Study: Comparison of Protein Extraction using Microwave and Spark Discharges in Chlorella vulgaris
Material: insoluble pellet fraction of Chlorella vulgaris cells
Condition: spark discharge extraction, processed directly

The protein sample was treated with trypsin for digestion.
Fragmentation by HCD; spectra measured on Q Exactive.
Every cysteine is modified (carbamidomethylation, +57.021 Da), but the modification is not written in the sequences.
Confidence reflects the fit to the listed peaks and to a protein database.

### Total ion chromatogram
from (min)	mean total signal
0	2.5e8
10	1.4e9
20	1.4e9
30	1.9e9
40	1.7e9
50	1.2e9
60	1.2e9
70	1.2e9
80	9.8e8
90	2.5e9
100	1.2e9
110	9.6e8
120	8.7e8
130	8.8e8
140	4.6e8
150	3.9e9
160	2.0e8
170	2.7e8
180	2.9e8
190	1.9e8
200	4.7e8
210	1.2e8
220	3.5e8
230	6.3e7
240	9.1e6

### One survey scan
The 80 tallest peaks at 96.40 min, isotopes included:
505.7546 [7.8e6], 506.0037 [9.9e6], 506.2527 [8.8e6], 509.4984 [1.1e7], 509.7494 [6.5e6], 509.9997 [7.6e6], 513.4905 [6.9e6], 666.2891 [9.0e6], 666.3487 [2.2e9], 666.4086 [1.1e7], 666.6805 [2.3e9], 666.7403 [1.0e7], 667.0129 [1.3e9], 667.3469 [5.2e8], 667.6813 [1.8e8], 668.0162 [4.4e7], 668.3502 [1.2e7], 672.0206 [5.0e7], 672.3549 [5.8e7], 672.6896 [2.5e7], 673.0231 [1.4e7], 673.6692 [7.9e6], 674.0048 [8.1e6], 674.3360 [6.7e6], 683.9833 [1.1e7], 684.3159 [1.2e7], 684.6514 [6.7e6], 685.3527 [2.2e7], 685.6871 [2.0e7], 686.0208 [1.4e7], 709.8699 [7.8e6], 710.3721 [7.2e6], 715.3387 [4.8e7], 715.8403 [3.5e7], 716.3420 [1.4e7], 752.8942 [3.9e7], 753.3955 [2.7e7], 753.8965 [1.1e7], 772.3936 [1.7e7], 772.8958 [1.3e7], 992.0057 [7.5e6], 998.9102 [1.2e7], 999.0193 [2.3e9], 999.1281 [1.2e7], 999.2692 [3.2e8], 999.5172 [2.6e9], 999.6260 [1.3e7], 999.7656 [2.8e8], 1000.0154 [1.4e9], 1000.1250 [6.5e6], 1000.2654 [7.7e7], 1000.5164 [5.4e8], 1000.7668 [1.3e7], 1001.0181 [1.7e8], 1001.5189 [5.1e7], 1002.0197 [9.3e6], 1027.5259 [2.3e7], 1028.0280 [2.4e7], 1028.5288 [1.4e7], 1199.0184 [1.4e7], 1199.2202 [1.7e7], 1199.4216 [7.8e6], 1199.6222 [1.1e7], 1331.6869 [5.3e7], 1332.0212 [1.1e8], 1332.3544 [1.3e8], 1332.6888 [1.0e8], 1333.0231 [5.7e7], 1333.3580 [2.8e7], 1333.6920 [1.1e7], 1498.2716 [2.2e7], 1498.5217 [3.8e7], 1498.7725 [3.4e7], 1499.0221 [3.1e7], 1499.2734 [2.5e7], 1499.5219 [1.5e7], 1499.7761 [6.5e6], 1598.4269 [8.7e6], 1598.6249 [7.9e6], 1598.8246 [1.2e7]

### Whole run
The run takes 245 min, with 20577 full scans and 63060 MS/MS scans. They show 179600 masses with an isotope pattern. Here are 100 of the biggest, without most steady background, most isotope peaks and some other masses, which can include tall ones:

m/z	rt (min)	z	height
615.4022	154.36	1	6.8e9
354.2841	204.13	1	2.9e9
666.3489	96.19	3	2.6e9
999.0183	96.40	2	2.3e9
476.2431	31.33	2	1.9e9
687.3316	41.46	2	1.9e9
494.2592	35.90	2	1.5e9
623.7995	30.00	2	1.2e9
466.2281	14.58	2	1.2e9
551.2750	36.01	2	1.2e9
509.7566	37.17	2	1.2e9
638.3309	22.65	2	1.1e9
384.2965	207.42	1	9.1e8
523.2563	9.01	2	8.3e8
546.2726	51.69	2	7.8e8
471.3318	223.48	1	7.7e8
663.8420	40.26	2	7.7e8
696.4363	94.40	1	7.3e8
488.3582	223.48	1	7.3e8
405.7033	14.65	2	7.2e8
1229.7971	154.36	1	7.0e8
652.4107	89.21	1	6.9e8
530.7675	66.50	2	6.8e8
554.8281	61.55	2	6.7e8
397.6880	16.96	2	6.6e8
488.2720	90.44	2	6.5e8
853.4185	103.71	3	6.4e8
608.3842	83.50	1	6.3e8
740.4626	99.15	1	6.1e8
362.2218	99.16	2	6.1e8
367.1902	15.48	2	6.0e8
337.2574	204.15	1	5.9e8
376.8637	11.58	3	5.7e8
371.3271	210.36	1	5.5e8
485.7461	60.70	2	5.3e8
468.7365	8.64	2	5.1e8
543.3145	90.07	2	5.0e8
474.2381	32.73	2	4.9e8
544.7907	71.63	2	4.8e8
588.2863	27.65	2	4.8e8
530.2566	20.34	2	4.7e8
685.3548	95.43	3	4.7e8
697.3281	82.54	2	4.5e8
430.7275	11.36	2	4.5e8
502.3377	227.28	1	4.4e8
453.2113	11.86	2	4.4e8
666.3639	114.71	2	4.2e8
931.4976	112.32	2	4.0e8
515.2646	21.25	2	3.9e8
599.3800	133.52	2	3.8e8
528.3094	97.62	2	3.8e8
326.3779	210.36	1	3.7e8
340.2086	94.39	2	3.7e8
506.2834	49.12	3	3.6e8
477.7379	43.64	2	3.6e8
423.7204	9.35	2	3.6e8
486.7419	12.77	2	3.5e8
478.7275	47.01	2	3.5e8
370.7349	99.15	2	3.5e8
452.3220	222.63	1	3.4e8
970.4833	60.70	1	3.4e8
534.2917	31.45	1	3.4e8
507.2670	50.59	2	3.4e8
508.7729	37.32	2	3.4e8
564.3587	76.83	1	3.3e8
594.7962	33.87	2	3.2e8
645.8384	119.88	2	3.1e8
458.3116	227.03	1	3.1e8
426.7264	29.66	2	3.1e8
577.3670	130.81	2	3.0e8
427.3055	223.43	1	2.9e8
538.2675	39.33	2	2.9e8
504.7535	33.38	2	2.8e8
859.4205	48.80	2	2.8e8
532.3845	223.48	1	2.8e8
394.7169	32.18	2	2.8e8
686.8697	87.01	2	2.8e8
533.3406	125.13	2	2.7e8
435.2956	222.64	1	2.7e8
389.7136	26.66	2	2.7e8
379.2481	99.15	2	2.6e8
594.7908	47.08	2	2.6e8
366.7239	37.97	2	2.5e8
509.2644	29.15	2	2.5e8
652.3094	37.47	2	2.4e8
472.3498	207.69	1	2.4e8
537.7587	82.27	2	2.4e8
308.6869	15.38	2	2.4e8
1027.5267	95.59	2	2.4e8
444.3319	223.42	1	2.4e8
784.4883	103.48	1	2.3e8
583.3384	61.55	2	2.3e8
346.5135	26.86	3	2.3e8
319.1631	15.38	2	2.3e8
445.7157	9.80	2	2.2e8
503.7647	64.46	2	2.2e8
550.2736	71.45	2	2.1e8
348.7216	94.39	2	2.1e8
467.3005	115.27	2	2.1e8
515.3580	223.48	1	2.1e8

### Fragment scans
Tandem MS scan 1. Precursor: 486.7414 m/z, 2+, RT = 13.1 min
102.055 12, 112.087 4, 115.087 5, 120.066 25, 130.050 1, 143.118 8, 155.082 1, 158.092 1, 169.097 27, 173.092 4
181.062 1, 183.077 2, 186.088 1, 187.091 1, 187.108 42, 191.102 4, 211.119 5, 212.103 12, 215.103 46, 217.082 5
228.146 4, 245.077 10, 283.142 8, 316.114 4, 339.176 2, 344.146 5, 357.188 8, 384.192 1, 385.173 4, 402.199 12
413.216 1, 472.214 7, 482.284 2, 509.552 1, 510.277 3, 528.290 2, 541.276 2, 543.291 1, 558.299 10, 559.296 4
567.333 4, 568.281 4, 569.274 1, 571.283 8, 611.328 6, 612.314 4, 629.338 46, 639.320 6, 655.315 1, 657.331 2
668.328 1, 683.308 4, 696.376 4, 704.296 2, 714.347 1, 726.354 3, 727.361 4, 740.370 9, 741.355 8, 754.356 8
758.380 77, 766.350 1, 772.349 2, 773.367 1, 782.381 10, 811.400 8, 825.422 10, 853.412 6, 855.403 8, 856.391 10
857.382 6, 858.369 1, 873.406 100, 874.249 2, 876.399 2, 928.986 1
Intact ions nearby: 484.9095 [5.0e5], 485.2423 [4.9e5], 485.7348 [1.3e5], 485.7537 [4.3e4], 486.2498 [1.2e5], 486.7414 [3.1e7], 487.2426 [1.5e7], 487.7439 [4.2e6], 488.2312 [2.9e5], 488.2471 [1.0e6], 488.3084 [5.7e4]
Ions assigned: 120.066 (y1 +T) | 191.102 (y2 +A) | 402.199 (y4 +PN) | 558.299 (y5 +R) | 629.338 (y6 +A) | 758.380 (y7 +E) | 873.406 (y8 +D) | 215.103 (b2 +VD) | 344.146 (b3 +E) | 571.283 (b5 +AR) | 782.381 (b7 +PN) | 853.412 (b8 +A) | 102.055 (y1-H2O) | 173.092 (y2-H2O) | 384.192 (y4-H2O) | 385.173 (y4-NH3) | 541.276 (y5-NH3) | 611.328 (y6-H2O) | 612.314 (y6-NH3) | 740.370 (y7-H2O) | 741.355 (y7-NH3) | 855.403 (y8-H2O) | 187.108 (a2) | 543.291 (a5) | 825.422 (a8) | 158.092 (internal NA-CO) | 186.088 (internal NA) | 212.103 (internal PN) | 217.082 (internal DE-CO) | 228.146 (internal AR) | 245.077 (internal DE) | 283.142 (internal PNA) | 316.114 (internal DEA) | 339.176 (internal EAR-H2O) | 357.188 (internal EAR) | 472.214 (internal DEAR) | 112.087 (immonium R-NH3)
Sequences that fit:
1. VDEARPNAT - confident, 99%

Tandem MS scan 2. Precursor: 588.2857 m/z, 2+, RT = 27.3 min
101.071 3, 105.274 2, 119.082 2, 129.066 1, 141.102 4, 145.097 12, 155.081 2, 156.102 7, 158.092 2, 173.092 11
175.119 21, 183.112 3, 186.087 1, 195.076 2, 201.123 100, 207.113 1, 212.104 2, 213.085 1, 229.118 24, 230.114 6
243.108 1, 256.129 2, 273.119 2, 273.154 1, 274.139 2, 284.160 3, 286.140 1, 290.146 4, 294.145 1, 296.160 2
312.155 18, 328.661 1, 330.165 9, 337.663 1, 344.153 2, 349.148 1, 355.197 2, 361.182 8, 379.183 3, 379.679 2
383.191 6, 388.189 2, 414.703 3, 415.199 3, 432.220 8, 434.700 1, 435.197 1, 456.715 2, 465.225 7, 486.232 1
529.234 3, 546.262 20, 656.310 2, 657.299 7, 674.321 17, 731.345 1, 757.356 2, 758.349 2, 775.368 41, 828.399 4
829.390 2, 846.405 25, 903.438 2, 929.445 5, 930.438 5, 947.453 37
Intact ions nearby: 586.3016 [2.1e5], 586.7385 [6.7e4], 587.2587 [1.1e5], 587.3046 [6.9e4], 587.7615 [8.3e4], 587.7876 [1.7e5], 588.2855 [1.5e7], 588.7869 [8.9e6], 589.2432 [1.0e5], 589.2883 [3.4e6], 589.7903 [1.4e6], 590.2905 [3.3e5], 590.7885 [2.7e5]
Ions assigned: 175.119 (y1 +R) | 290.146 (y2 +D) | 361.182 (y3 +A) | 432.220 (y4 +A) | 546.262 (y5 +N) | 674.321 (y6 +Q) | 337.663 (y6++) | 775.368 (y7 +T) | 388.189 (y7++) | 846.405 (y8 +A) | 947.453 (y9 +T) | 229.118 (b2 +DI) | 330.165 (b3 +T) | 158.092 (y1-NH3) | 273.119 (y2-NH3) | 344.153 (y3-NH3) | 529.234 (y5-NH3) | 656.310 (y6-H2O) | 657.299 (y6-NH3) | 328.661 (y6-H2O++) | 757.356 (y7-H2O) | 758.349 (y7-NH3) | 379.183 (y7-H2O++) | 379.679 (y7-NH3++) | 828.399 (y8-H2O) | 414.703 (y8-H2O++) | 929.445 (y9-H2O) | 465.225 (y9-H2O++) | 312.155 (b3-H2O) | 383.191 (b4-H2O) | 201.123 (a2) | 145.097 (internal TA-CO) | 155.081 (internal TA-H2O) | 173.092 (internal TA) | 186.087 (internal NA) | 212.104 (internal TQ-H2O) | 230.114 (internal TQ) | 243.108 (internal QN) | 256.129 (internal TAT-H2O) | 274.139 (internal TAT) | 101.071 (immonium Q)
Sequences that fit:
1. DITATQNAADR - confident, 99%

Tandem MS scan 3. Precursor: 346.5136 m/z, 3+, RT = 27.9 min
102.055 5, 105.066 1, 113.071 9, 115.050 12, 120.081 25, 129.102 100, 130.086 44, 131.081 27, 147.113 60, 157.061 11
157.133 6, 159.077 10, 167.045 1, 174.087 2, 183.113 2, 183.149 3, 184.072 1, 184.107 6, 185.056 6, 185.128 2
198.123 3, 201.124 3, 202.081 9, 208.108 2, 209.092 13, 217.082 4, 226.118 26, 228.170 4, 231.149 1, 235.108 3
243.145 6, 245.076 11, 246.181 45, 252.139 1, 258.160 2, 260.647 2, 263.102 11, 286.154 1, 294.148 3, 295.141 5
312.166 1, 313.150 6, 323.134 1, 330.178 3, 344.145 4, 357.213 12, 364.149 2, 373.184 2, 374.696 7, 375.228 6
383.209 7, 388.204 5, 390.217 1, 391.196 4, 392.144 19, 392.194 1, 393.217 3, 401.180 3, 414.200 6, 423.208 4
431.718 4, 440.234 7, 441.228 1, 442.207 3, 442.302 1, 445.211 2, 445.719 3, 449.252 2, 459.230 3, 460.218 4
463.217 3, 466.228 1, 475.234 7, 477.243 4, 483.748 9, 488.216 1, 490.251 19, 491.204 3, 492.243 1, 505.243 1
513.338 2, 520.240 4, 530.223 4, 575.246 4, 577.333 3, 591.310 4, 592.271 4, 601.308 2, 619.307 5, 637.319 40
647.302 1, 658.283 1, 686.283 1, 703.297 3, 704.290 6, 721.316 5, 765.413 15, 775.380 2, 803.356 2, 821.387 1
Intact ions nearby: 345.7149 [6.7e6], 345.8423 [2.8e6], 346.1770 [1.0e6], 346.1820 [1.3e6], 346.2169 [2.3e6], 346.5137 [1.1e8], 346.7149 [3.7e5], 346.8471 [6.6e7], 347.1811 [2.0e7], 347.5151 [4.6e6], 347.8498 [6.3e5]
Ions assigned: 147.113 (y1 +K) | 246.181 (y2 +V) | 375.228 (y3 +E) | 490.251 (y4 +D) | 637.319 (y5 +F) | 765.413 (y6 +K) | 383.209 (y6++) | 440.234 (y7++ +N) | 483.748 (y8++ +S) | 159.077 (b2 +AS) | 129.102 (y1-H2O) | 130.086 (y1-NH3) | 228.170 (y2-H2O) | 357.213 (y3-H2O) | 619.307 (y5-H2O) | 374.696 (y6-NH3++) | 431.718 (y7-NH3++) | 475.234 (y8-NH3++) | 131.081 (a2) | 174.087 (internal SN-CO) | 184.072 (internal SN-H2O) | 202.081 (internal SN) | 217.082 (internal DE-CO) | 235.108 (internal FD-CO) | 243.145 (internal NK) | 245.076 (internal DE) | 263.102 (internal FD) | 312.166 (internal SNK-H2O) | 330.178 (internal SNK) | 344.145 (internal DEV) | 391.196 (internal KFD) | 392.144 (internal FDE) | 477.243 (internal SNKF) | 505.243 (internal NKFD) | 520.240 (internal KFDE) | 102.055 (immonium E) | 120.081 (immonium F)
Sequences that fit:
1. ASNKFDEVK - confident, 99%

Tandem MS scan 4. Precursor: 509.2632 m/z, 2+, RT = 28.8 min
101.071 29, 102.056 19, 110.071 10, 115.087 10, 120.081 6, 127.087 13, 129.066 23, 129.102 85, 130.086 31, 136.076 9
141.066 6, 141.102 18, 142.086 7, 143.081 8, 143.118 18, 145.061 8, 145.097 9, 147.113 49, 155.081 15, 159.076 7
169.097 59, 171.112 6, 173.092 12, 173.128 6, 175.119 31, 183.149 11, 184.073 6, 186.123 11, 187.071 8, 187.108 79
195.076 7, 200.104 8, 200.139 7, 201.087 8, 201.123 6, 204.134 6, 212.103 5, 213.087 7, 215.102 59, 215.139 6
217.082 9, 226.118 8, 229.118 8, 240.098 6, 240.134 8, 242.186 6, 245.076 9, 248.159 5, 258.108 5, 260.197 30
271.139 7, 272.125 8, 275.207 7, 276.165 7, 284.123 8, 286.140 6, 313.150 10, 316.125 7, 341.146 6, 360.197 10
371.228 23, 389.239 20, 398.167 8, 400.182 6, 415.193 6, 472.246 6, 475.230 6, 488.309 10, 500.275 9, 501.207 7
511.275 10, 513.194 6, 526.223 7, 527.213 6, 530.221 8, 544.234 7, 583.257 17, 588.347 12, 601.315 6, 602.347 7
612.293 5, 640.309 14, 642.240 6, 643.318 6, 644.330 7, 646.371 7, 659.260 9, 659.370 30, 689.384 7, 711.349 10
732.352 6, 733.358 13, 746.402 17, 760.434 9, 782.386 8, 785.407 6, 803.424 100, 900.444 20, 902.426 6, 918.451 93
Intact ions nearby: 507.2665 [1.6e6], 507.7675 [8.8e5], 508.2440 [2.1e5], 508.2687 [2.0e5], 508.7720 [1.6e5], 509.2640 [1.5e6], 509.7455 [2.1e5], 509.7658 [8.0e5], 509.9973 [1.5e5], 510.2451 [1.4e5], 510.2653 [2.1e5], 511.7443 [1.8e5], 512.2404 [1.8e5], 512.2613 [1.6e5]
Ions assigned: 147.113 (y1 +K) | 260.197 (y2 +L) | 389.239 (y3 +E) | 488.309 (y4 +V) | 602.347 (y5 +N) | 659.370 (y6 +G) | 746.402 (y7 +S) | 803.424 (y8 +G) | 918.451 (y9 +D) | 215.102 (b2 +VD) | 272.125 (b3 +G) | 530.221 (b6 +SGN) | 129.102 (y1-H2O) | 130.086 (y1-NH3) | 242.186 (y2-H2O) | 371.228 (y3-H2O) | 785.407 (y8-H2O) | 900.444 (y9-H2O) | 341.146 (b4-H2O) | 398.167 (b5-H2O) | 513.194 (b6-NH3) | 187.108 (a2) | 145.061 (internal GS) | 201.123 (internal VE-CO) | 229.118 (internal VE) | 271.139 (internal GNV) | 316.125 (internal GSGN) | 400.182 (internal GNVE) | 102.056 (immonium E)
Sequences that fit:
1. VDGSGNVELK - confident, 99%

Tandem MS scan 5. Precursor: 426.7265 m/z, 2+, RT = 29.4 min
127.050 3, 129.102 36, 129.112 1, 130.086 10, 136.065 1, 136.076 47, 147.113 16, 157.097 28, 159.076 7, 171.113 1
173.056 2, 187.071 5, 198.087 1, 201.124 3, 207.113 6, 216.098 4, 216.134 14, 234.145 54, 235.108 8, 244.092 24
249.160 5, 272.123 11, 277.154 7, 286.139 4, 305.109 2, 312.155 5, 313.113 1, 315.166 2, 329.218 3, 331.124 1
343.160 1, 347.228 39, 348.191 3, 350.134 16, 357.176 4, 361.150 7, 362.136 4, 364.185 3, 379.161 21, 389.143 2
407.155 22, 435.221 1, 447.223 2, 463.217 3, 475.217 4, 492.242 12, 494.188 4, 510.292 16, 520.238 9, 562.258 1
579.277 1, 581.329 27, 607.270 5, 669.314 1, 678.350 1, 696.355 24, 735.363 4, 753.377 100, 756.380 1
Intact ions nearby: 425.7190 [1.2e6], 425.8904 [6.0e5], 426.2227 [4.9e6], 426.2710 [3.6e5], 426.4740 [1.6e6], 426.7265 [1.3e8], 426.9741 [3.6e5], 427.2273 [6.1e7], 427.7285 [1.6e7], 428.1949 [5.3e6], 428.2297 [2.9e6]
Ions assigned: 147.113 (y1 +K) | 234.145 (y2 +S) | 347.228 (y3 +L) | 510.292 (y4 +Y) | 581.329 (y5 +A) | 696.355 (y6 +D) | 753.377 (y7 +G) | 157.097 (b2 +VG) | 272.123 (b3 +D) | 343.160 (b4 +A) | 130.086 (y1-NH3) | 216.134 (y2-H2O) | 329.218 (y3-H2O) | 678.350 (y6-H2O) | 735.363 (y7-H2O) | 129.102 (a2) | 315.166 (a4) | 159.076 (internal DA-CO) | 173.056 (internal GD) | 187.071 (internal DA) | 201.124 (internal LS) | 207.113 (internal AY-CO) | 235.108 (internal AY) | 244.092 (internal GDA) | 249.160 (internal YL-CO) | 277.154 (internal YL) | 348.191 (internal AYL) | 350.134 (internal DAY) | 364.185 (internal YLS) | 407.155 (internal GDAY) | 435.221 (internal AYLS) | 463.217 (internal DAYL) | 136.076 (immonium Y)
Sequences that fit:
1. VGDAYLSK - confident, 99%

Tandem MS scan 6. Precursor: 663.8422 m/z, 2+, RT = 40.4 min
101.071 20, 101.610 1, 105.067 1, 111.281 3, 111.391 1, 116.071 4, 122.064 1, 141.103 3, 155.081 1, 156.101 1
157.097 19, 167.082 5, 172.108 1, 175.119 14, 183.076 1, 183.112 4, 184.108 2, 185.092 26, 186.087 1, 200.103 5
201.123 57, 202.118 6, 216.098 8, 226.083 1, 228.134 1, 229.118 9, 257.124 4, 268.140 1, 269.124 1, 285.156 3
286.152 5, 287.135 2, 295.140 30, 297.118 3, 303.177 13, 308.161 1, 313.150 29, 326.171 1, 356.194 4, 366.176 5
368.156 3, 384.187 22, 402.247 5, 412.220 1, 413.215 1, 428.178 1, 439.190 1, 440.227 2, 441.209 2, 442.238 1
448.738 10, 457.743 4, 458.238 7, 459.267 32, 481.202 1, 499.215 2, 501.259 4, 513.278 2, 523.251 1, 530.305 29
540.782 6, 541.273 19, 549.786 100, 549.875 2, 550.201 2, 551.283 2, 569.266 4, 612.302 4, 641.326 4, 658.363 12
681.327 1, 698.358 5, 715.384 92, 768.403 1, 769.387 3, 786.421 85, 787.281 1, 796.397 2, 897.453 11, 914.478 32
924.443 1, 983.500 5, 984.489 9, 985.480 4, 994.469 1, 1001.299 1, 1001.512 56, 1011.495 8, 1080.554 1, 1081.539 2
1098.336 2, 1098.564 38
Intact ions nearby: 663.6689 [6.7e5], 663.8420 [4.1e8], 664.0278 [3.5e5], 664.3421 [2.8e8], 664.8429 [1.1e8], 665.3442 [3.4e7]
Ions assigned: 175.119 (y1 +R) | 303.177 (y2 +Q) | 402.247 (y3 +V) | 459.267 (y4 +G) | 530.305 (y5 +A) | 658.363 (y6 +Q) | 715.384 (y7 +G) | 786.421 (y8 +A) | 914.478 (y9 +Q) | 457.743 (y9++) | 1001.512 (y10 +S) | 501.259 (y10++) | 1098.564 (y11 +P) | 549.786 (y11++) | 229.118 (b2 +DL) | 326.171 (b3 +P) | 612.302 (b6 +SQA) | 286.152 (y2-NH3) | 442.238 (y4-NH3) | 513.278 (y5-NH3) | 698.358 (y7-NH3) | 769.387 (y8-NH3) | 897.453 (y9-NH3) | 983.500 (y10-H2O) | 984.489 (y10-NH3) | 1080.554 (y11-H2O) | 1081.539 (y11-NH3) | 540.782 (y11-H2O++) | 541.273 (y11-NH3++) | 308.161 (b3-H2O) | 523.251 (b5-H2O) | 201.123 (a2) | 157.097 (internal GV) | 167.082 (internal PS-H2O) | 172.108 (internal QA-CO) | 185.092 (internal PS) | 186.087 (internal GQ) | 200.103 (internal QA) | 216.098 (internal SQ) | 228.134 (internal VQ) | 257.124 (internal QAG) | 269.124 (internal SQA-H2O) | 285.156 (internal GVQ) | 287.135 (internal SQA) | 295.140 (internal PSQ-H2O) | 313.150 (internal PSQ) | 356.194 (internal QAGV) | 384.187 (internal PSQA) | 441.209 (internal PSQAG) | 569.266 (internal PSQAGQ) | 101.071 (immonium Q)
Sequences that fit:
1. DLPSQAGQAGVQR - confident, 99%

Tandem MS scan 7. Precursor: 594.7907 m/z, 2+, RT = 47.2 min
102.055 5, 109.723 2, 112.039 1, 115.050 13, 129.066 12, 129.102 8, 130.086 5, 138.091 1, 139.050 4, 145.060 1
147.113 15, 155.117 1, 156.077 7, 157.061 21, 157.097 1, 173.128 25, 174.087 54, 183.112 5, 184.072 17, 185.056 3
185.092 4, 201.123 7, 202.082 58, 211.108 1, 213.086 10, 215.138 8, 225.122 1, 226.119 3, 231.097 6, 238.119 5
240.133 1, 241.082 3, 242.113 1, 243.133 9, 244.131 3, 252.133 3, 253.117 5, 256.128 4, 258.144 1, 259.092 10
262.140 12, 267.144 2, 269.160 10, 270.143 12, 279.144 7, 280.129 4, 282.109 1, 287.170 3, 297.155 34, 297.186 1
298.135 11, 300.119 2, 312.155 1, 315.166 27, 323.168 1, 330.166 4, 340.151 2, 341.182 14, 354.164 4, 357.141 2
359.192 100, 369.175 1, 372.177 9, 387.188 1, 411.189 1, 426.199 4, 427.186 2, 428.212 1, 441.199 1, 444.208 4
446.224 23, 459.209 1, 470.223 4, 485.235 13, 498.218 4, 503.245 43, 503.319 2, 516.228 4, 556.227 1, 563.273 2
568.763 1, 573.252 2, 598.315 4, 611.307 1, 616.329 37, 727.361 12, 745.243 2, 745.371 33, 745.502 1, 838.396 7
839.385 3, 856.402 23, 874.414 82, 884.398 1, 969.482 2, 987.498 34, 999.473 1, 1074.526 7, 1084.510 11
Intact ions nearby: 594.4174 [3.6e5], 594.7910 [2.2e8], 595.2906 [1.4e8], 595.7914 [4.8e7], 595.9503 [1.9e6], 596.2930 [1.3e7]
Ions assigned: 147.113 (y1 +K) | 262.140 (y2 +D) | 359.192 (y3 +P) | 446.224 (y4 +S) | 503.245 (y5 +G) | 616.329 (y6 +L) | 745.371 (y7 +E) | 874.414 (y8 +E) | 987.498 (y9 +I) | 1074.526 (y10 +S) | 202.082 (b2 +NS) | 315.166 (b3 +I) | 444.208 (b4 +E) | 573.252 (b5 +E) | 129.102 (y1-H2O) | 130.086 (y1-NH3) | 244.131 (y2-H2O) | 341.182 (y3-H2O) | 428.212 (y4-H2O) | 485.235 (y5-H2O) | 598.315 (y6-H2O) | 727.361 (y7-H2O) | 856.402 (y8-H2O) | 969.482 (y9-H2O) | 184.072 (b2-H2O) | 185.056 (b2-NH3) | 297.155 (b3-H2O) | 426.199 (b4-H2O) | 427.186 (b4-NH3) | 556.227 (b5-NH3) | 174.087 (a2) | 287.170 (a3) | 145.060 (internal GS) | 157.097 (internal SP-CO) | 173.128 (internal SI-CO) | 183.112 (internal SI-H2O) | 185.092 (internal SP) | 201.123 (internal SI) | 213.086 (internal PD) | 215.138 (internal IE-CO) | 225.122 (internal IE-H2O) | 231.097 (internal EE-CO) | 240.133 (internal LGS-H2O) | 241.082 (internal EE-H2O) | 242.113 (internal GSP) | 243.133 (internal IE) | 258.144 (internal LGS) | 259.092 (internal EE) | 282.109 (internal SPD-H2O) | 300.119 (internal SPD) | 312.155 (internal SIE-H2O) | 330.166 (internal SIE) | 354.164 (internal IEE-H2O) | 357.141 (internal GSPD) | 372.177 (internal IEE) | 387.188 (internal ELGS) | 459.209 (internal SIEE) | 102.055 (immonium E)
Sequences that fit:
1. NSIEELGSPDK - confident, 99%

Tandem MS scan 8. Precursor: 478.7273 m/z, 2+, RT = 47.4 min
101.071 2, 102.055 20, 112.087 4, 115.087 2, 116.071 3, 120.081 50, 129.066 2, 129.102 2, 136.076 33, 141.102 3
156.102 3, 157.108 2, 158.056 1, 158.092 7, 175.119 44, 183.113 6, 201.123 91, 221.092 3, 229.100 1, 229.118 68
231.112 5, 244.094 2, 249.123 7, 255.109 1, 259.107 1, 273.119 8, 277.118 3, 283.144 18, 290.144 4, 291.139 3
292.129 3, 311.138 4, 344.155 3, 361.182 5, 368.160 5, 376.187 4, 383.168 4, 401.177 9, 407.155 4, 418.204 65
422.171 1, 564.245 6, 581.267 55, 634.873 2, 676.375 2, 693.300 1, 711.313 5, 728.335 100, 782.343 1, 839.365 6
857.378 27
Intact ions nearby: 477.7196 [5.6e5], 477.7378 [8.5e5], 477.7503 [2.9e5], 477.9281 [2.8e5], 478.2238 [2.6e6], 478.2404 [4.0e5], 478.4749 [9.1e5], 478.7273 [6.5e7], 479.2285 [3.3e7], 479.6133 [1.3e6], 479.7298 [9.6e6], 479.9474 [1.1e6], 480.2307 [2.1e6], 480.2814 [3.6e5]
Ions assigned: 175.119 (y1 +R) | 290.144 (y2 +D) | 361.182 (y3 +A) | 418.204 (y4 +G) | 581.267 (y5 +Y) | 291.139 (y5++) | 728.335 (y6 +F) | 857.378 (y7 +E) | 229.118 (b2 +VE) | 376.187 (b3 +F) | 157.108 (y1-H2O) | 158.092 (y1-NH3) | 273.119 (y2-NH3) | 344.155 (y3-NH3) | 401.177 (y4-NH3) | 564.245 (y5-NH3) | 711.313 (y6-NH3) | 839.365 (y7-H2O) | 201.123 (a2) | 101.071 (internal GA-CO) | 129.066 (internal GA) | 221.092 (internal YG) | 244.094 (internal GAD) | 249.123 (internal EF-CO) | 259.107 (internal EF-H2O) | 277.118 (internal EF) | 283.144 (internal FY-CO) | 292.129 (internal YGA) | 311.138 (internal FY) | 368.160 (internal FYG) | 407.155 (internal YGAD) | 102.055 (immonium E) | 112.087 (immonium R-NH3) | 120.081 (immonium F) | 136.076 (immonium Y)
Sequences that fit:
1. VEFYGADR - confident, 99%

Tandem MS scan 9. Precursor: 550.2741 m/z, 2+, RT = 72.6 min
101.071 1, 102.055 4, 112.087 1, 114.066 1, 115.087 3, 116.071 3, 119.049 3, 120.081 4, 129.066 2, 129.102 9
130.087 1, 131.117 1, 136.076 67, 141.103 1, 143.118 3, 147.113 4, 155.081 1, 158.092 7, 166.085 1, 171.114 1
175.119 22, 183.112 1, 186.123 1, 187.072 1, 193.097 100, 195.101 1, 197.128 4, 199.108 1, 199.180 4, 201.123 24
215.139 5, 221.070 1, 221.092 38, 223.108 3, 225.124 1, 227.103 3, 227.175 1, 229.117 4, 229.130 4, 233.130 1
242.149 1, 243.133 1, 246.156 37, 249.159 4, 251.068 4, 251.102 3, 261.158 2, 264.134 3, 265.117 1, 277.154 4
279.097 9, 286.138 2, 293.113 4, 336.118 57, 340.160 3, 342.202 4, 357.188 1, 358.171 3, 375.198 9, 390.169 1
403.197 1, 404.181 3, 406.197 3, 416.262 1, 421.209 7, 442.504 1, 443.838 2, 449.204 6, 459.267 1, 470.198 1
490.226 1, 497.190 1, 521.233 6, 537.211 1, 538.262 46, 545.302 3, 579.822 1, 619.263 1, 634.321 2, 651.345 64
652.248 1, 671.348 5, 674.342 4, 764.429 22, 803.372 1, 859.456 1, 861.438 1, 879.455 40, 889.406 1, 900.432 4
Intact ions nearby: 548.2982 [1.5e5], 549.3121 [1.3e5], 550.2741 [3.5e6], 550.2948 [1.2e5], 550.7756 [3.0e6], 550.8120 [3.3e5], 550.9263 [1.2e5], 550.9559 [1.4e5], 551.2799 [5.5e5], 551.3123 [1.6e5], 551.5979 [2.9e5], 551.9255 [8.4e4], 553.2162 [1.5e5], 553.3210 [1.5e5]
Ions assigned: 175.119 (y1 +R) | 246.156 (y2 +A) | 375.198 (y3 +E) | 538.262 (y4 +Y) | 651.345 (y5 +I) | 764.429 (y6 +I) | 879.455 (y7 +D) | 221.092 (b2 +GY) | 336.118 (b3 +D) | 449.204 (b4 +I) | 158.092 (y1-NH3) | 229.130 (y2-NH3) | 357.188 (y3-H2O) | 358.171 (y3-NH3) | 521.233 (y4-NH3) | 634.321 (y5-NH3) | 861.438 (y7-H2O) | 193.097 (a2) | 421.209 (a4) | 199.180 (internal II-CO) | 201.123 (internal DI-CO) | 227.175 (internal II) | 229.117 (internal DI) | 249.159 (internal IY-CO) | 251.102 (internal YD-CO) | 265.117 (internal YE-CO) | 277.154 (internal IY) | 279.097 (internal YD) | 293.113 (internal YE) | 342.202 (internal DII) | 406.197 (internal IYE) | 102.055 (immonium E) | 112.087 (immonium R-NH3) | 136.076 (immonium Y)
Sequences that fit:
1. GYDIIYEAR - confident, 99%

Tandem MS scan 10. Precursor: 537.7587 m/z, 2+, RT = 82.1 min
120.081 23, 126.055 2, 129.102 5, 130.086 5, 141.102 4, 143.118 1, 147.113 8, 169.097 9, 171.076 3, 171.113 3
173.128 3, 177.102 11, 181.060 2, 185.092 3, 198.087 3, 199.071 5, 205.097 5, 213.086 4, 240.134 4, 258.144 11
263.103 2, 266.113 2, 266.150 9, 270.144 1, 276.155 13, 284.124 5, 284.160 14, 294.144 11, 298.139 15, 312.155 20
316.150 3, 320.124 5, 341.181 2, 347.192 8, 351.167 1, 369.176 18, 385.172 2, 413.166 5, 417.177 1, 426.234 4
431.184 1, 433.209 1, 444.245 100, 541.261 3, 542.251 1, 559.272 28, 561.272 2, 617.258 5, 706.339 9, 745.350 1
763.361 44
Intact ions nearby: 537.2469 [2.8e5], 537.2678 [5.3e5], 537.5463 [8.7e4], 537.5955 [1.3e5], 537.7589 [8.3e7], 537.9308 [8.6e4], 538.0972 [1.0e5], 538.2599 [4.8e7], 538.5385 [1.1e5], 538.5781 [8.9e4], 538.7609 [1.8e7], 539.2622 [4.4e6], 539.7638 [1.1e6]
Ions assigned: 147.113 (y1 +K) | 276.155 (y2 +E) | 347.192 (y3 +A) | 444.245 (y4 +P) | 559.272 (y5 +D) | 706.339 (y6 +F) | 763.361 (y7 +G) | 199.071 (b2 +[Gln->pyro-Glu]-QS) | 312.155 (b3 +I) | 369.176 (b4 +G) | 129.102 (y1-H2O) | 130.086 (y1-NH3) | 258.144 (y2-H2O) | 426.234 (y4-H2O) | 541.261 (y5-H2O) | 542.251 (y5-NH3) | 745.350 (y7-H2O) | 181.060 (b2-H2O) | 294.144 (b3-H2O) | 351.167 (b4-H2O) | 171.076 (a2) | 284.160 (a3) | 341.181 (a4) | 141.102 (internal PA-CO) | 143.118 (internal IG-CO) | 169.097 (internal PA) | 171.113 (internal IG) | 177.102 (internal GF-CO) | 185.092 (internal DP-CO) | 205.097 (internal GF) | 213.086 (internal DP) | 263.103 (internal FD) | 284.124 (internal DPA) | 298.139 (internal PAE) | 320.124 (internal GFD) | 413.166 (internal DPAE) | 417.177 (internal GFDP) | 433.209 (internal IGFD) | 120.081 (immonium F)
Sequences that fit:
1. [Gln->pyro-Glu]-QSIGFDPAEK - confident, 99%

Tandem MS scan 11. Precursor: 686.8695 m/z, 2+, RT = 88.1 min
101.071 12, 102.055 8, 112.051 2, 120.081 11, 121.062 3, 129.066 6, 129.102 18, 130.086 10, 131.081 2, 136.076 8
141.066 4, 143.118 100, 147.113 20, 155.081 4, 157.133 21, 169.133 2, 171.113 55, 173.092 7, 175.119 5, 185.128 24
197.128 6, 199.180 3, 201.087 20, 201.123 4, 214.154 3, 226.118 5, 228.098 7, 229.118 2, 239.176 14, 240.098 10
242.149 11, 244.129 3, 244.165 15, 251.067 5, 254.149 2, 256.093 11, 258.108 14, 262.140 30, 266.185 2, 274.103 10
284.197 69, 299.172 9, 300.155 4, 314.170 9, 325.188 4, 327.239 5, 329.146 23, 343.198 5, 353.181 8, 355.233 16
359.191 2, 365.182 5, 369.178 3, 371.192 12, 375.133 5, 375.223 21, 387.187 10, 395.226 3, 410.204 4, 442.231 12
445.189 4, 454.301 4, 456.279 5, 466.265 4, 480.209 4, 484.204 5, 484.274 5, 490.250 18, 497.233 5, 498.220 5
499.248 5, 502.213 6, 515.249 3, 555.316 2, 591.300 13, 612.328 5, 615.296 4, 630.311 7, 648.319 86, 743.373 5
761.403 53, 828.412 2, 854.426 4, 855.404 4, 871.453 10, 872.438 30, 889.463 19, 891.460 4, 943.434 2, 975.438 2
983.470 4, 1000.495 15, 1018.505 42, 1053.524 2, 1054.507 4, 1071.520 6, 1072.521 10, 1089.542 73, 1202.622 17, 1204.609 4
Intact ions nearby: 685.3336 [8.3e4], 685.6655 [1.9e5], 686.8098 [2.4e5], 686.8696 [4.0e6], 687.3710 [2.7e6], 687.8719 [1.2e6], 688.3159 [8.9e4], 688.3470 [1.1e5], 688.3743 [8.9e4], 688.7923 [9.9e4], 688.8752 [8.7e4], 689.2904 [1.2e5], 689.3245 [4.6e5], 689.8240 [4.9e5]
Ions assigned: 147.113 (y1 +K) | 262.140 (y2 +D) | 375.223 (y3 +L) | 490.250 (y4 +D) | 591.300 (y5 +T) | 648.319 (y6 +G) | 761.403 (y7 +L) | 889.463 (y8 +Q) | 1018.505 (y9 +E) | 1089.542 (y10 +A) | 1202.622 (y11 +I) | 171.113 (b2 +GI) | 284.197 (b3 +I) | 355.233 (b4 +A) | 484.274 (b5 +E) | 129.102 (y1-H2O) | 130.086 (y1-NH3) | 244.129 (y2-H2O) | 630.311 (y6-H2O) | 871.453 (y8-H2O) | 872.438 (y8-NH3) | 1000.495 (y9-H2O) | 1072.521 (y10-NH3) | 266.185 (b3-H2O) | 466.265 (b5-H2O) | 143.118 (a2) | 327.239 (a4) | 456.279 (a5) | 157.133 (internal IA-CO) | 173.092 (internal AE-CO) | 185.128 (internal IA) | 201.087 (internal AE) | 201.123 (internal DL-CO) | 214.154 (internal QL-CO) | 229.118 (internal DL) | 240.098 (internal EQ-H2O) | 242.149 (internal QL) | 256.093 (internal GTD-H2O) | 258.108 (internal EQ) | 274.103 (internal GTD) | 299.172 (internal QLG) | 314.170 (internal IAE) | 329.146 (internal AEQ) | 353.181 (internal EQL-H2O) | 371.192 (internal EQL) | 387.187 (internal LGTD) | 442.231 (internal IAEQ) | 445.189 (internal TDLD) | 101.071 (immonium Q) | 102.055 (immonium E)
Sequences that fit:
1. GIIAEQLGTDLDK - confident, 99%

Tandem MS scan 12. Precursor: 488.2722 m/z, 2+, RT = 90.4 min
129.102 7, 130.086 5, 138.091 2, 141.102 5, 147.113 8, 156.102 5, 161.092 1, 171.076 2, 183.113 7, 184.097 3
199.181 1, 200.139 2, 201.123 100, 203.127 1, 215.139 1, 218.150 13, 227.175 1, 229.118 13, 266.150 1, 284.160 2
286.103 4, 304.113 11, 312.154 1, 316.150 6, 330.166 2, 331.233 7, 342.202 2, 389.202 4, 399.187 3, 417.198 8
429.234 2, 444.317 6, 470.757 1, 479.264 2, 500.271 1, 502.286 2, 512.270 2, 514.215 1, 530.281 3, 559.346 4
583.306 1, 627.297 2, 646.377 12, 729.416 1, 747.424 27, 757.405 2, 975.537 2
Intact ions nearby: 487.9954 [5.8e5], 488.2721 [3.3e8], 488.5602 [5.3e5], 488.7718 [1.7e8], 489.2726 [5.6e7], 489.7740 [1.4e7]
Ions assigned: 147.113 (y1 +K) | 218.150 (y2 +A) | 331.233 (y3 +L) | 444.317 (y4 +L) | 559.346 (y5 +D) | 646.377 (y6 +S) | 747.424 (y7 +T) | 229.118 (b2 +DL) | 330.166 (b3 +T) | 417.198 (b4 +S) | 129.102 (y1-H2O) | 130.086 (y1-NH3) | 200.139 (y2-H2O) | 729.416 (y7-H2O) | 312.154 (b3-H2O) | 399.187 (b4-H2O) | 514.215 (b5-H2O) | 627.297 (b6-H2O) | 201.123 (a2) | 389.202 (a4) | 479.264 (precursor-H2O++) | 975.537 (precursor) | 199.181 (internal LL-CO) | 215.139 (internal LT) | 227.175 (internal LL) | 286.103 (internal TSD-H2O) | 304.113 (internal TSD) | 316.150 (internal SDL) | 342.202 (internal DLL) | 429.234 (internal SDLL)
Sequences that fit:
1. DLTSDLLAK - confident, 99%

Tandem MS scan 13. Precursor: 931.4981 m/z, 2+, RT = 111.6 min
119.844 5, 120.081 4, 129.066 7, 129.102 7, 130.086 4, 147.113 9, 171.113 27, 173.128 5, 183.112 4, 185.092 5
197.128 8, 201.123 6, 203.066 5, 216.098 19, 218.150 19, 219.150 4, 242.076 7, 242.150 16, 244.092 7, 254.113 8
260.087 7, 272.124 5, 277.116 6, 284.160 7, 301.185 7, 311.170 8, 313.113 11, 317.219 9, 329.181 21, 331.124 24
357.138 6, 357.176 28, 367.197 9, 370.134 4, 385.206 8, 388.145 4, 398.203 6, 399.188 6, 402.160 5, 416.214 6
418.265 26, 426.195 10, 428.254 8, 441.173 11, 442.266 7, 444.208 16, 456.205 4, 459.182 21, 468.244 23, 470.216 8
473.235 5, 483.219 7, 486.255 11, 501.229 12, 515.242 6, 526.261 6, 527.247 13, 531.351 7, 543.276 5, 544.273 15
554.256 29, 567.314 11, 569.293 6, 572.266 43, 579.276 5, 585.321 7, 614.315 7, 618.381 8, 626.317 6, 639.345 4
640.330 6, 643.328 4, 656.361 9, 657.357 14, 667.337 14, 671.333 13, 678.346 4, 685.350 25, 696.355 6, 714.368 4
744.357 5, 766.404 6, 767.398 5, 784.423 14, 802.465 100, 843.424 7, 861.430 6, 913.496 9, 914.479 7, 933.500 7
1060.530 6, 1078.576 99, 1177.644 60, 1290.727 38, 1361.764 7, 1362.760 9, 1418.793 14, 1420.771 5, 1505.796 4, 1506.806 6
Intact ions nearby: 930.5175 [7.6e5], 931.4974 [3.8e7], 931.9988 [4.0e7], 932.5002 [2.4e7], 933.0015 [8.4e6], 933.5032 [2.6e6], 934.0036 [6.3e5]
Ions assigned: 147.113 (y1 +K) | 218.150 (y2 +A) | 317.219 (y3 +V) | 418.265 (y4 +T) | 531.351 (y5 +L) | 618.381 (y6 +S) | 802.465 (y8 +PS) | 1078.576 (y10 +FE) | 1177.644 (y11 +V) | 1290.727 (y12 +L) | 1361.764 (y13 +A) | 1418.793 (y14 +G) | 171.113 (b2 +LG) | 242.150 (b3 +A) | 357.176 (b4 +D) | 444.208 (b5 +S) | 501.229 (b6 +G) | 572.266 (b7 +A) | 685.350 (b8 +L) | 784.423 (b9 +V) | 1060.530 (b11 +FE) | 129.102 (y1-H2O) | 130.086 (y1-NH3) | 201.123 (y2-NH3) | 914.479 (y9-NH3) | 426.195 (b5-H2O) | 483.219 (b6-H2O) | 554.256 (b7-H2O) | 667.337 (b8-H2O) | 766.404 (b9-H2O) | 329.181 (a4) | 416.214 (a5) | 473.235 (a6) | 544.273 (a7) | 657.357 (a8) | 129.066 (internal GA) | 185.092 (internal PS) | 203.066 (internal DS) | 216.098 (internal SGA) | 242.076 (internal DSG-H2O) | 244.092 (internal GAD) | 254.113 (internal PSS-H2O) | 260.087 (internal DSG) | 272.124 (internal PSS) | 277.116 (internal FE) | 331.124 (internal GADS) | 385.206 (internal PSSL) | 486.255 (internal PSSLT) | 585.321 (internal PSSLTV) | 120.081 (immonium F) | 1362.760 (y13 13C)
Sequences that fit:
1. LGADSGALVFEPSSLTVAK - confident, 99%

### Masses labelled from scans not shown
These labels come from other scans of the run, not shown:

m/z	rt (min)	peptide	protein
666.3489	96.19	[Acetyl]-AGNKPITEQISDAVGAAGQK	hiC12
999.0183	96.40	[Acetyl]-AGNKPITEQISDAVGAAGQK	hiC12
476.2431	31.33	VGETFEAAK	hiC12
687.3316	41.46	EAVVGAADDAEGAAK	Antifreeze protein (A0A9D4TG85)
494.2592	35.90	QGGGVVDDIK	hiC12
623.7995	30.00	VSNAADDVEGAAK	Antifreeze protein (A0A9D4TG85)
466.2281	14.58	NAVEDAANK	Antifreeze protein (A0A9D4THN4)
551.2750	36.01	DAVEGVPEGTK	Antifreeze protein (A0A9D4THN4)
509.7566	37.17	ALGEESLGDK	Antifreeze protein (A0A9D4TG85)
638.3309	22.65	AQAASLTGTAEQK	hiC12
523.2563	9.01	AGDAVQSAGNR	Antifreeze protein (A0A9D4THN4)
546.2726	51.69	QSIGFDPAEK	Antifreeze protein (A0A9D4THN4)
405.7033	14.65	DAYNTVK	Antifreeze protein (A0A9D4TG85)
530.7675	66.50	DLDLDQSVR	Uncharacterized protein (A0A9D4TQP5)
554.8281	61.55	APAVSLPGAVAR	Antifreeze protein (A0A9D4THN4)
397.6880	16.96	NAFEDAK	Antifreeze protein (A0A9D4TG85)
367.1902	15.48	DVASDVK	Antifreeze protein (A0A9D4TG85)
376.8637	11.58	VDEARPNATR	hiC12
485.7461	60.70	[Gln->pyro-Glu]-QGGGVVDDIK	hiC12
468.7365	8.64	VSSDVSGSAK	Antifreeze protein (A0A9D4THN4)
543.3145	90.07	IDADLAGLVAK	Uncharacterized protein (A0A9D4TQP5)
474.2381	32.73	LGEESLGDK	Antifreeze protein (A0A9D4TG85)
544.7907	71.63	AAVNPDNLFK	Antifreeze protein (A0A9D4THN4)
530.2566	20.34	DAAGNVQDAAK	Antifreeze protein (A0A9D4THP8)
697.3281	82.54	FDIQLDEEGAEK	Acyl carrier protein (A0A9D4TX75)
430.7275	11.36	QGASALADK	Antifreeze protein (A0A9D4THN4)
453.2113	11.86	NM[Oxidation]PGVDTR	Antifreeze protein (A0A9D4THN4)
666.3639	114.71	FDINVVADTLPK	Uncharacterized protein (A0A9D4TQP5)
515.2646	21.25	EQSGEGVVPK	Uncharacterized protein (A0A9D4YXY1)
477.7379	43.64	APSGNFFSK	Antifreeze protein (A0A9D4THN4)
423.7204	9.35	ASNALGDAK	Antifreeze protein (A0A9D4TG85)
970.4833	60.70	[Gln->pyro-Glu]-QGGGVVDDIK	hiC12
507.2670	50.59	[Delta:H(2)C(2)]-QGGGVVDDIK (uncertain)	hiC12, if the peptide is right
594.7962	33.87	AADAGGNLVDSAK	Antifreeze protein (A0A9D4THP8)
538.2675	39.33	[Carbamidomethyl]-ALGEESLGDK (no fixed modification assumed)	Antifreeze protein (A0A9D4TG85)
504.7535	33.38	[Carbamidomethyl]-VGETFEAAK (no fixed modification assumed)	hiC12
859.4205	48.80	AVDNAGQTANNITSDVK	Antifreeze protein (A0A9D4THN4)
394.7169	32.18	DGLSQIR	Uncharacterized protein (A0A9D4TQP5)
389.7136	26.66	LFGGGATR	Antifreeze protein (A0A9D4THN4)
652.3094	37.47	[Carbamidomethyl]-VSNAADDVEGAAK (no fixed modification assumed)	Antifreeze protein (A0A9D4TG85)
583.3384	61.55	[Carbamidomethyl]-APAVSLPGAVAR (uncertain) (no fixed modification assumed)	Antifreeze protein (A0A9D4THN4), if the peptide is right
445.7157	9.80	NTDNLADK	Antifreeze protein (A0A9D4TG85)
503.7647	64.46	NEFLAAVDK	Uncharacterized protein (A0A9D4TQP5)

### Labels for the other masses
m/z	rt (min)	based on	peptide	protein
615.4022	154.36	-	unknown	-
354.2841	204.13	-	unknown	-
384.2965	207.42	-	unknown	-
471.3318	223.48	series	probably a PEG-type polymer or detergent, one of a series 44.026 Da apart in neutral mass	-
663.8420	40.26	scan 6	DLPSQAGQAGVQR	Uncharacterized protein (A0A9D4YXY1)
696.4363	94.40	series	probably a PEG-type polymer or detergent, one of a series 44.026 Da apart in neutral mass	-
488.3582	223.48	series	probably a PEG-type polymer or detergent, one of a series 44.026 Da apart in neutral mass	-
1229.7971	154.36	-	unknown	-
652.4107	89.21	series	probably a PEG-type polymer or detergent, one of a series 44.026 Da apart in neutral mass	-
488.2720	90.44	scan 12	DLTSDLLAK	Uncharacterized protein (A0A9D4YWY6)
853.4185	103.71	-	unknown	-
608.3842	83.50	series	probably a PEG-type polymer or detergent, one of a series 44.026 Da apart in neutral mass	-
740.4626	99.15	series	probably a PEG-type polymer or detergent, one of a series 44.026 Da apart in neutral mass	-
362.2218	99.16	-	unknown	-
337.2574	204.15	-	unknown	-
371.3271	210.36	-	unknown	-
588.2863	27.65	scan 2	DITATQNAADR	Antifreeze protein (A0A9D4THP8)
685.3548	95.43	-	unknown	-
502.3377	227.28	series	probably a PEG-type polymer or detergent, one of a series 44.026 Da apart in neutral mass	-
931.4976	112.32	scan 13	LGADSGALVFEPSSLTVAK	Plastocyanin (A0A9D4YXS7)
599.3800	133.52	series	probably a PEG-type polymer or detergent, one of a series 44.026 Da apart in neutral mass	-
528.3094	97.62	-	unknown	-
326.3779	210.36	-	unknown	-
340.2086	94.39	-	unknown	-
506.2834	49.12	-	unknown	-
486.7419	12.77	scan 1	VDEARPNAT	hiC12
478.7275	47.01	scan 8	VEFYGADR	Chlorophyll a-b binding protein, chloroplastic (A0A9D4YZI8)
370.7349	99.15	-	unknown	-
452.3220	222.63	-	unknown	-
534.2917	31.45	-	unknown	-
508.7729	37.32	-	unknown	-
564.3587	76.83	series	probably a PEG-type polymer or detergent, one of a series 44.026 Da apart in neutral mass	-
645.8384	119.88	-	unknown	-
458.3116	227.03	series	probably a PEG-type polymer or detergent, one of a series 44.026 Da apart in neutral mass	-
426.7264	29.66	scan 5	VGDAYLSK	Uncharacterized protein (A0A9D4TW54)
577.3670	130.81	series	probably a PEG-type polymer or detergent, one of a series 44.026 Da apart in neutral mass	-
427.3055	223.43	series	probably a PEG-type polymer or detergent, one of a series 44.026 Da apart in neutral mass	-
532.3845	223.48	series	probably a PEG-type polymer or detergent, one of a series 44.026 Da apart in neutral mass	-
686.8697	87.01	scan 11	GIIAEQLGTDLDK	Acyl carrier protein (A0A9D4TX75)
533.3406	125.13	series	probably a PEG-type polymer or detergent, one of a series 44.026 Da apart in neutral mass	-
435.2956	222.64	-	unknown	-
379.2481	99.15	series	probably a PEG-type polymer or detergent, one of a series 44.026 Da apart in neutral mass	-
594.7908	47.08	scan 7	NSIEELGSPDK	PsbP C-terminal domain-containing protein (A0A9D4YXG9)
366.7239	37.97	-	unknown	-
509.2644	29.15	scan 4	VDGSGNVELK	33kDa oxygen evolving protein of photosystem II (A0A9D4TTL9)
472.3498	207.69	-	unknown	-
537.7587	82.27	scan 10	[Gln->pyro-Glu]-QSIGFDPAEK	Antifreeze protein (A0A9D4THN4)
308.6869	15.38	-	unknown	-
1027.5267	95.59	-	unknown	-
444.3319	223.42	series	probably a PEG-type polymer or detergent, one of a series 44.026 Da apart in neutral mass	-
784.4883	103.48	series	probably a PEG-type polymer or detergent, one of a series 44.026 Da apart in neutral mass	-
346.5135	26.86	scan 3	ASNKFDEVK	Antifreeze protein (A0A9D4TG85)
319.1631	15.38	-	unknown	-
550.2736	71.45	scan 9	GYDIIYEAR	Uncharacterized protein (A0A9D4TQP5)
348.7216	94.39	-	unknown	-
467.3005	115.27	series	probably a PEG-type polymer or detergent, one of a series 44.026 Da apart in neutral mass	-
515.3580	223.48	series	probably a PEG-type polymer or detergent, one of a series 44.026 Da apart in neutral mass	-

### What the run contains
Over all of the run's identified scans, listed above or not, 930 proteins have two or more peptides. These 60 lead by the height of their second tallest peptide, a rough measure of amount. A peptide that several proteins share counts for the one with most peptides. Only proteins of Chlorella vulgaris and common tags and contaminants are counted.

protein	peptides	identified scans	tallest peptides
Antifreeze protein (hiC12, Q9SLP7)	40	472	2.6e9 1.9e9 1.5e9
Antifreeze protein (D9Q98_007846, A0A9D4THN4)	29	292	1.2e9 1.2e9 8.3e8
Antifreeze protein (D9Q98_008220, A0A9D4TG85)	32	290	1.9e9 1.2e9 1.2e9
Uncharacterized protein (D9Q98_010584, A0A9D4TQP5)	15	172	6.8e8 5.0e8 4.2e8
Antifreeze protein (D9Q98_007843, A0A9D4THP8)	21	114	4.8e8 4.7e8 3.2e8
Uncharacterized protein (D9Q98_003956, A0A9D4YXY1)	16	125	7.7e8 3.9e8 3.9e7
Acyl carrier protein (D9Q98_006087, A0A9D4TX75)	7	105	4.5e8 2.8e8 1.6e8
PsbP C-terminal domain-containing protein (D9Q98_003781, A0A9D4YXG9)	27	168	2.6e8 1.9e8 1.2e8
Cyanobacterial aminoacyl-tRNA synthetase CAAD domain-containing protein (D9Q98_002228, A0A9D4Z121)	4	22	1.9e8 1.9e8 1.7e6
33kDa oxygen evolving protein of photosystem II (D9Q98_002581, A0A9D4TTL9)	29	242	2.5e8 1.8e8 1.5e8
Chlorophyll a-b binding protein, chloroplastic (D9Q98_002614, A0A9D4YZI8)	38	217	3.5e8 1.8e8 1.0e8
Histone H2B (D9Q98_007394, A0A9D4TLG0)	10	74	1.8e8 1.5e8 1.5e8
Uncharacterized protein (D9Q98_002316, A0A9D4TW54)	8	57	3.1e8 1.4e8 9.4e7
Photosystem I reaction center subunit IV (D9Q98_003953, A0A9D4TRA9)	12	84	1.5e8 1.3e8 1.0e8
Uncharacterized protein (D9Q98_001600, A0A9D4TUM8)	23	145	1.4e8 1.2e8 6.8e7
Iron-binding zinc finger CDGSH type domain-containing protein (D9Q98_003208, A0A9D4TSB6)	8	50	1.6e8 1.2e8 1.0e8
Chlorophyll a-b binding protein, chloroplastic (D9Q98_001761, A0A9D4Z099)	25	91	1.1e8 1.1e8 1.0e7
Cytochrome b559 subunit alpha (psbE, P56309)	3	17	1.5e8 1.0e8 1.3e6
Thioredoxin domain-containing protein (D9Q98_004312, A0A9D4TS18)	11	118	9.1e7 8.6e7 8.5e7
60S acidic ribosomal protein P2 (D9Q98_003054, A0A9D4TUK1)	13	74	1.1e8 8.5e7 8.5e7
Uncharacterized protein (D9Q98_005915, A0A9D4Z115)	9	80	8.1e7 7.9e7 5.6e7
PSII 6.1 kDa protein (D9Q98_000588, A0A9D4TYN7)	2	27	1.9e8 7.7e7
Photosystem I iron-sulfur center (psaC, P56301)	2	12	7.7e7 7.4e7
Uncharacterized protein (D9Q98_006104, A0A9D4TWX3)	4	27	7.3e7 6.9e7 6.9e6
CSD domain-containing protein (D9Q98_000111, A0A9D4TXJ4)	8	42	1.4e8 6.5e7 4.8e6
Uncharacterized protein (D9Q98_004762, A0A9D4YXR7)	30	117	6.9e7 5.5e7 3.2e7
Uncharacterized protein (D9Q98_006435, A0A9D4TKD1)	19	63	6.7e7 5.5e7 3.4e7
Histone H2A (D9Q98_005765, A0A9D4TMV8)	4	27	1.2e8 5.4e7 3.8e6
thioredoxin-dependent peroxiredoxin (D9Q98_001019, A0A9D4Z263)	11	38	6.0e7 5.3e7 2.8e7
Fibronectin type-III domain-containing protein (D9Q98_006320, A0A9D4TK77)	16	77	9.6e7 5.2e7 4.7e7
Photosystem I reaction center subunit III (D9Q98_006041, A0A9D4TWZ9)	9	45	8.9e7 5.2e7 4.5e7
Glyceraldehyde-3-phosphate dehydrogenase (D9Q98_008926, A0A9D4YTN3)	20	120	8.4e7 5.0e7 3.7e7
Chlorophyll a-b binding protein, chloroplastic (D9Q98_001760, A0A9D4TV63)	14	72	5.6e7 4.9e7 4.1e7
Trypsin (P00761, Sus scrofa), a common contaminant	8	32	2.9e8 4.7e7 1.1e7
Uncharacterized protein (D9Q98_008180, A0A9D4YSZ8)	38	133	4.6e7 4.5e7 4.4e7
Uncharacterized protein (D9Q98_009279, A0A9D4YWY6)	8	28	6.5e8 4.5e7 9.4e6
Uncharacterized protein (D9Q98_005558, A0A9D4TM70)	9	96	8.0e7 4.4e7 9.3e6
Plastocyanin (D9Q98_004717, A0A9D4YXS7)	9	65	4.0e8 4.4e7 7.7e6
RRM domain-containing protein (D9Q98_002171, A0A9D4TVV3)	9	41	6.0e7 4.4e7 2.5e7
Photosystem I reaction center subunit II, chloroplastic (D9Q98_007512, A0A9D4TLJ5)	10	54	9.4e7 4.3e7 3.5e7
Fructose-bisphosphate aldolase (D9Q98_009791, A0A9D4TF04)	14	42	7.6e7 4.3e7 2.1e7
Calmodulin (D9Q98_005101, A0A9D4TNT3)	8	45	5.4e7 4.1e7 3.7e7
FAS1 domain-containing protein (D9Q98_005864, A0A9D4TXN0)	8	34	6.8e7 4.1e7 9.9e6
Uncharacterized protein (D9Q98_001403, A0A9D4U1S6)	12	44	5.4e7 3.9e7 3.6e7
ACB domain-containing protein (D9Q98_006846, A0A9D4YU83)	11	76	1.1e8 3.5e7 3.4e7
Uncharacterized protein (D9Q98_010223, A0A9D4TJV9)	9	72	4.8e7 3.3e7 1.3e7
Uncharacterized protein (D9Q98_002274, A0A9D4TWJ1)	9	41	3.5e7 3.3e7 2.9e7
CP12 domain-containing protein (D9Q98_003422, A0A9D4TT36)	5	23	8.7e7 3.3e7 3.1e7
ATP synthase subunit O, mitochondrial (D9Q98_000578, A0A9D4TYM1)	12	58	3.1e7 2.9e7 2.8e7
Limiting CO2-inducible protein B/C beta carbonyic anhydrase domain-containing protein (D9Q98_008922, A0A9D4YT60)	23	56	4.3e7 2.9e7 1.4e7
Uncharacterized protein (D9Q98_008985, A0A9D4TGZ0)	41	155	2.9e7 2.8e7 2.8e7
Superoxide dismutase (D9Q98_003245, A0A9D4YZ89)	10	43	3.4e7 2.8e7 2.0e7
Rieske domain-containing protein (D9Q98_004874, A0A9D4TN97)	10	39	4.3e7 2.8e7 1.8e7
Histone H2B (D9Q98_010011, A0A9D4TFW2)	4	21	3.3e7 2.8e7 3.6e6
Glutaredoxin-dependent peroxiredoxin (D9Q98_004694, A0A9D4TQE6)	6	19	3.0e7 2.8e7 2.6e7
Maintenance of Photosystem II under High light 2 C-terminal domain-containing protein (D9Q98_007753, A0A9D4THD4)	11	62	3.2e7 2.7e7 2.3e7
V-type proton ATPase subunit G (D9Q98_008603, A0A9D4YUD8)	5	28	2.9e7 2.6e7 2.0e7
Ribulose bisphosphate carboxylase small subunit, chloroplastic (RBCS, A0A9D4YWU3)	11	67	2.7e7 2.5e7 1.5e7
Photosystem II D2 protein (psbD, P56319)	7	35	2.9e7 2.5e7 2.3e7
Polyubiquitin (D9Q98_006224, A0A9D4Z0P0)	9	99	1.5e8 2.4e7 2.1e7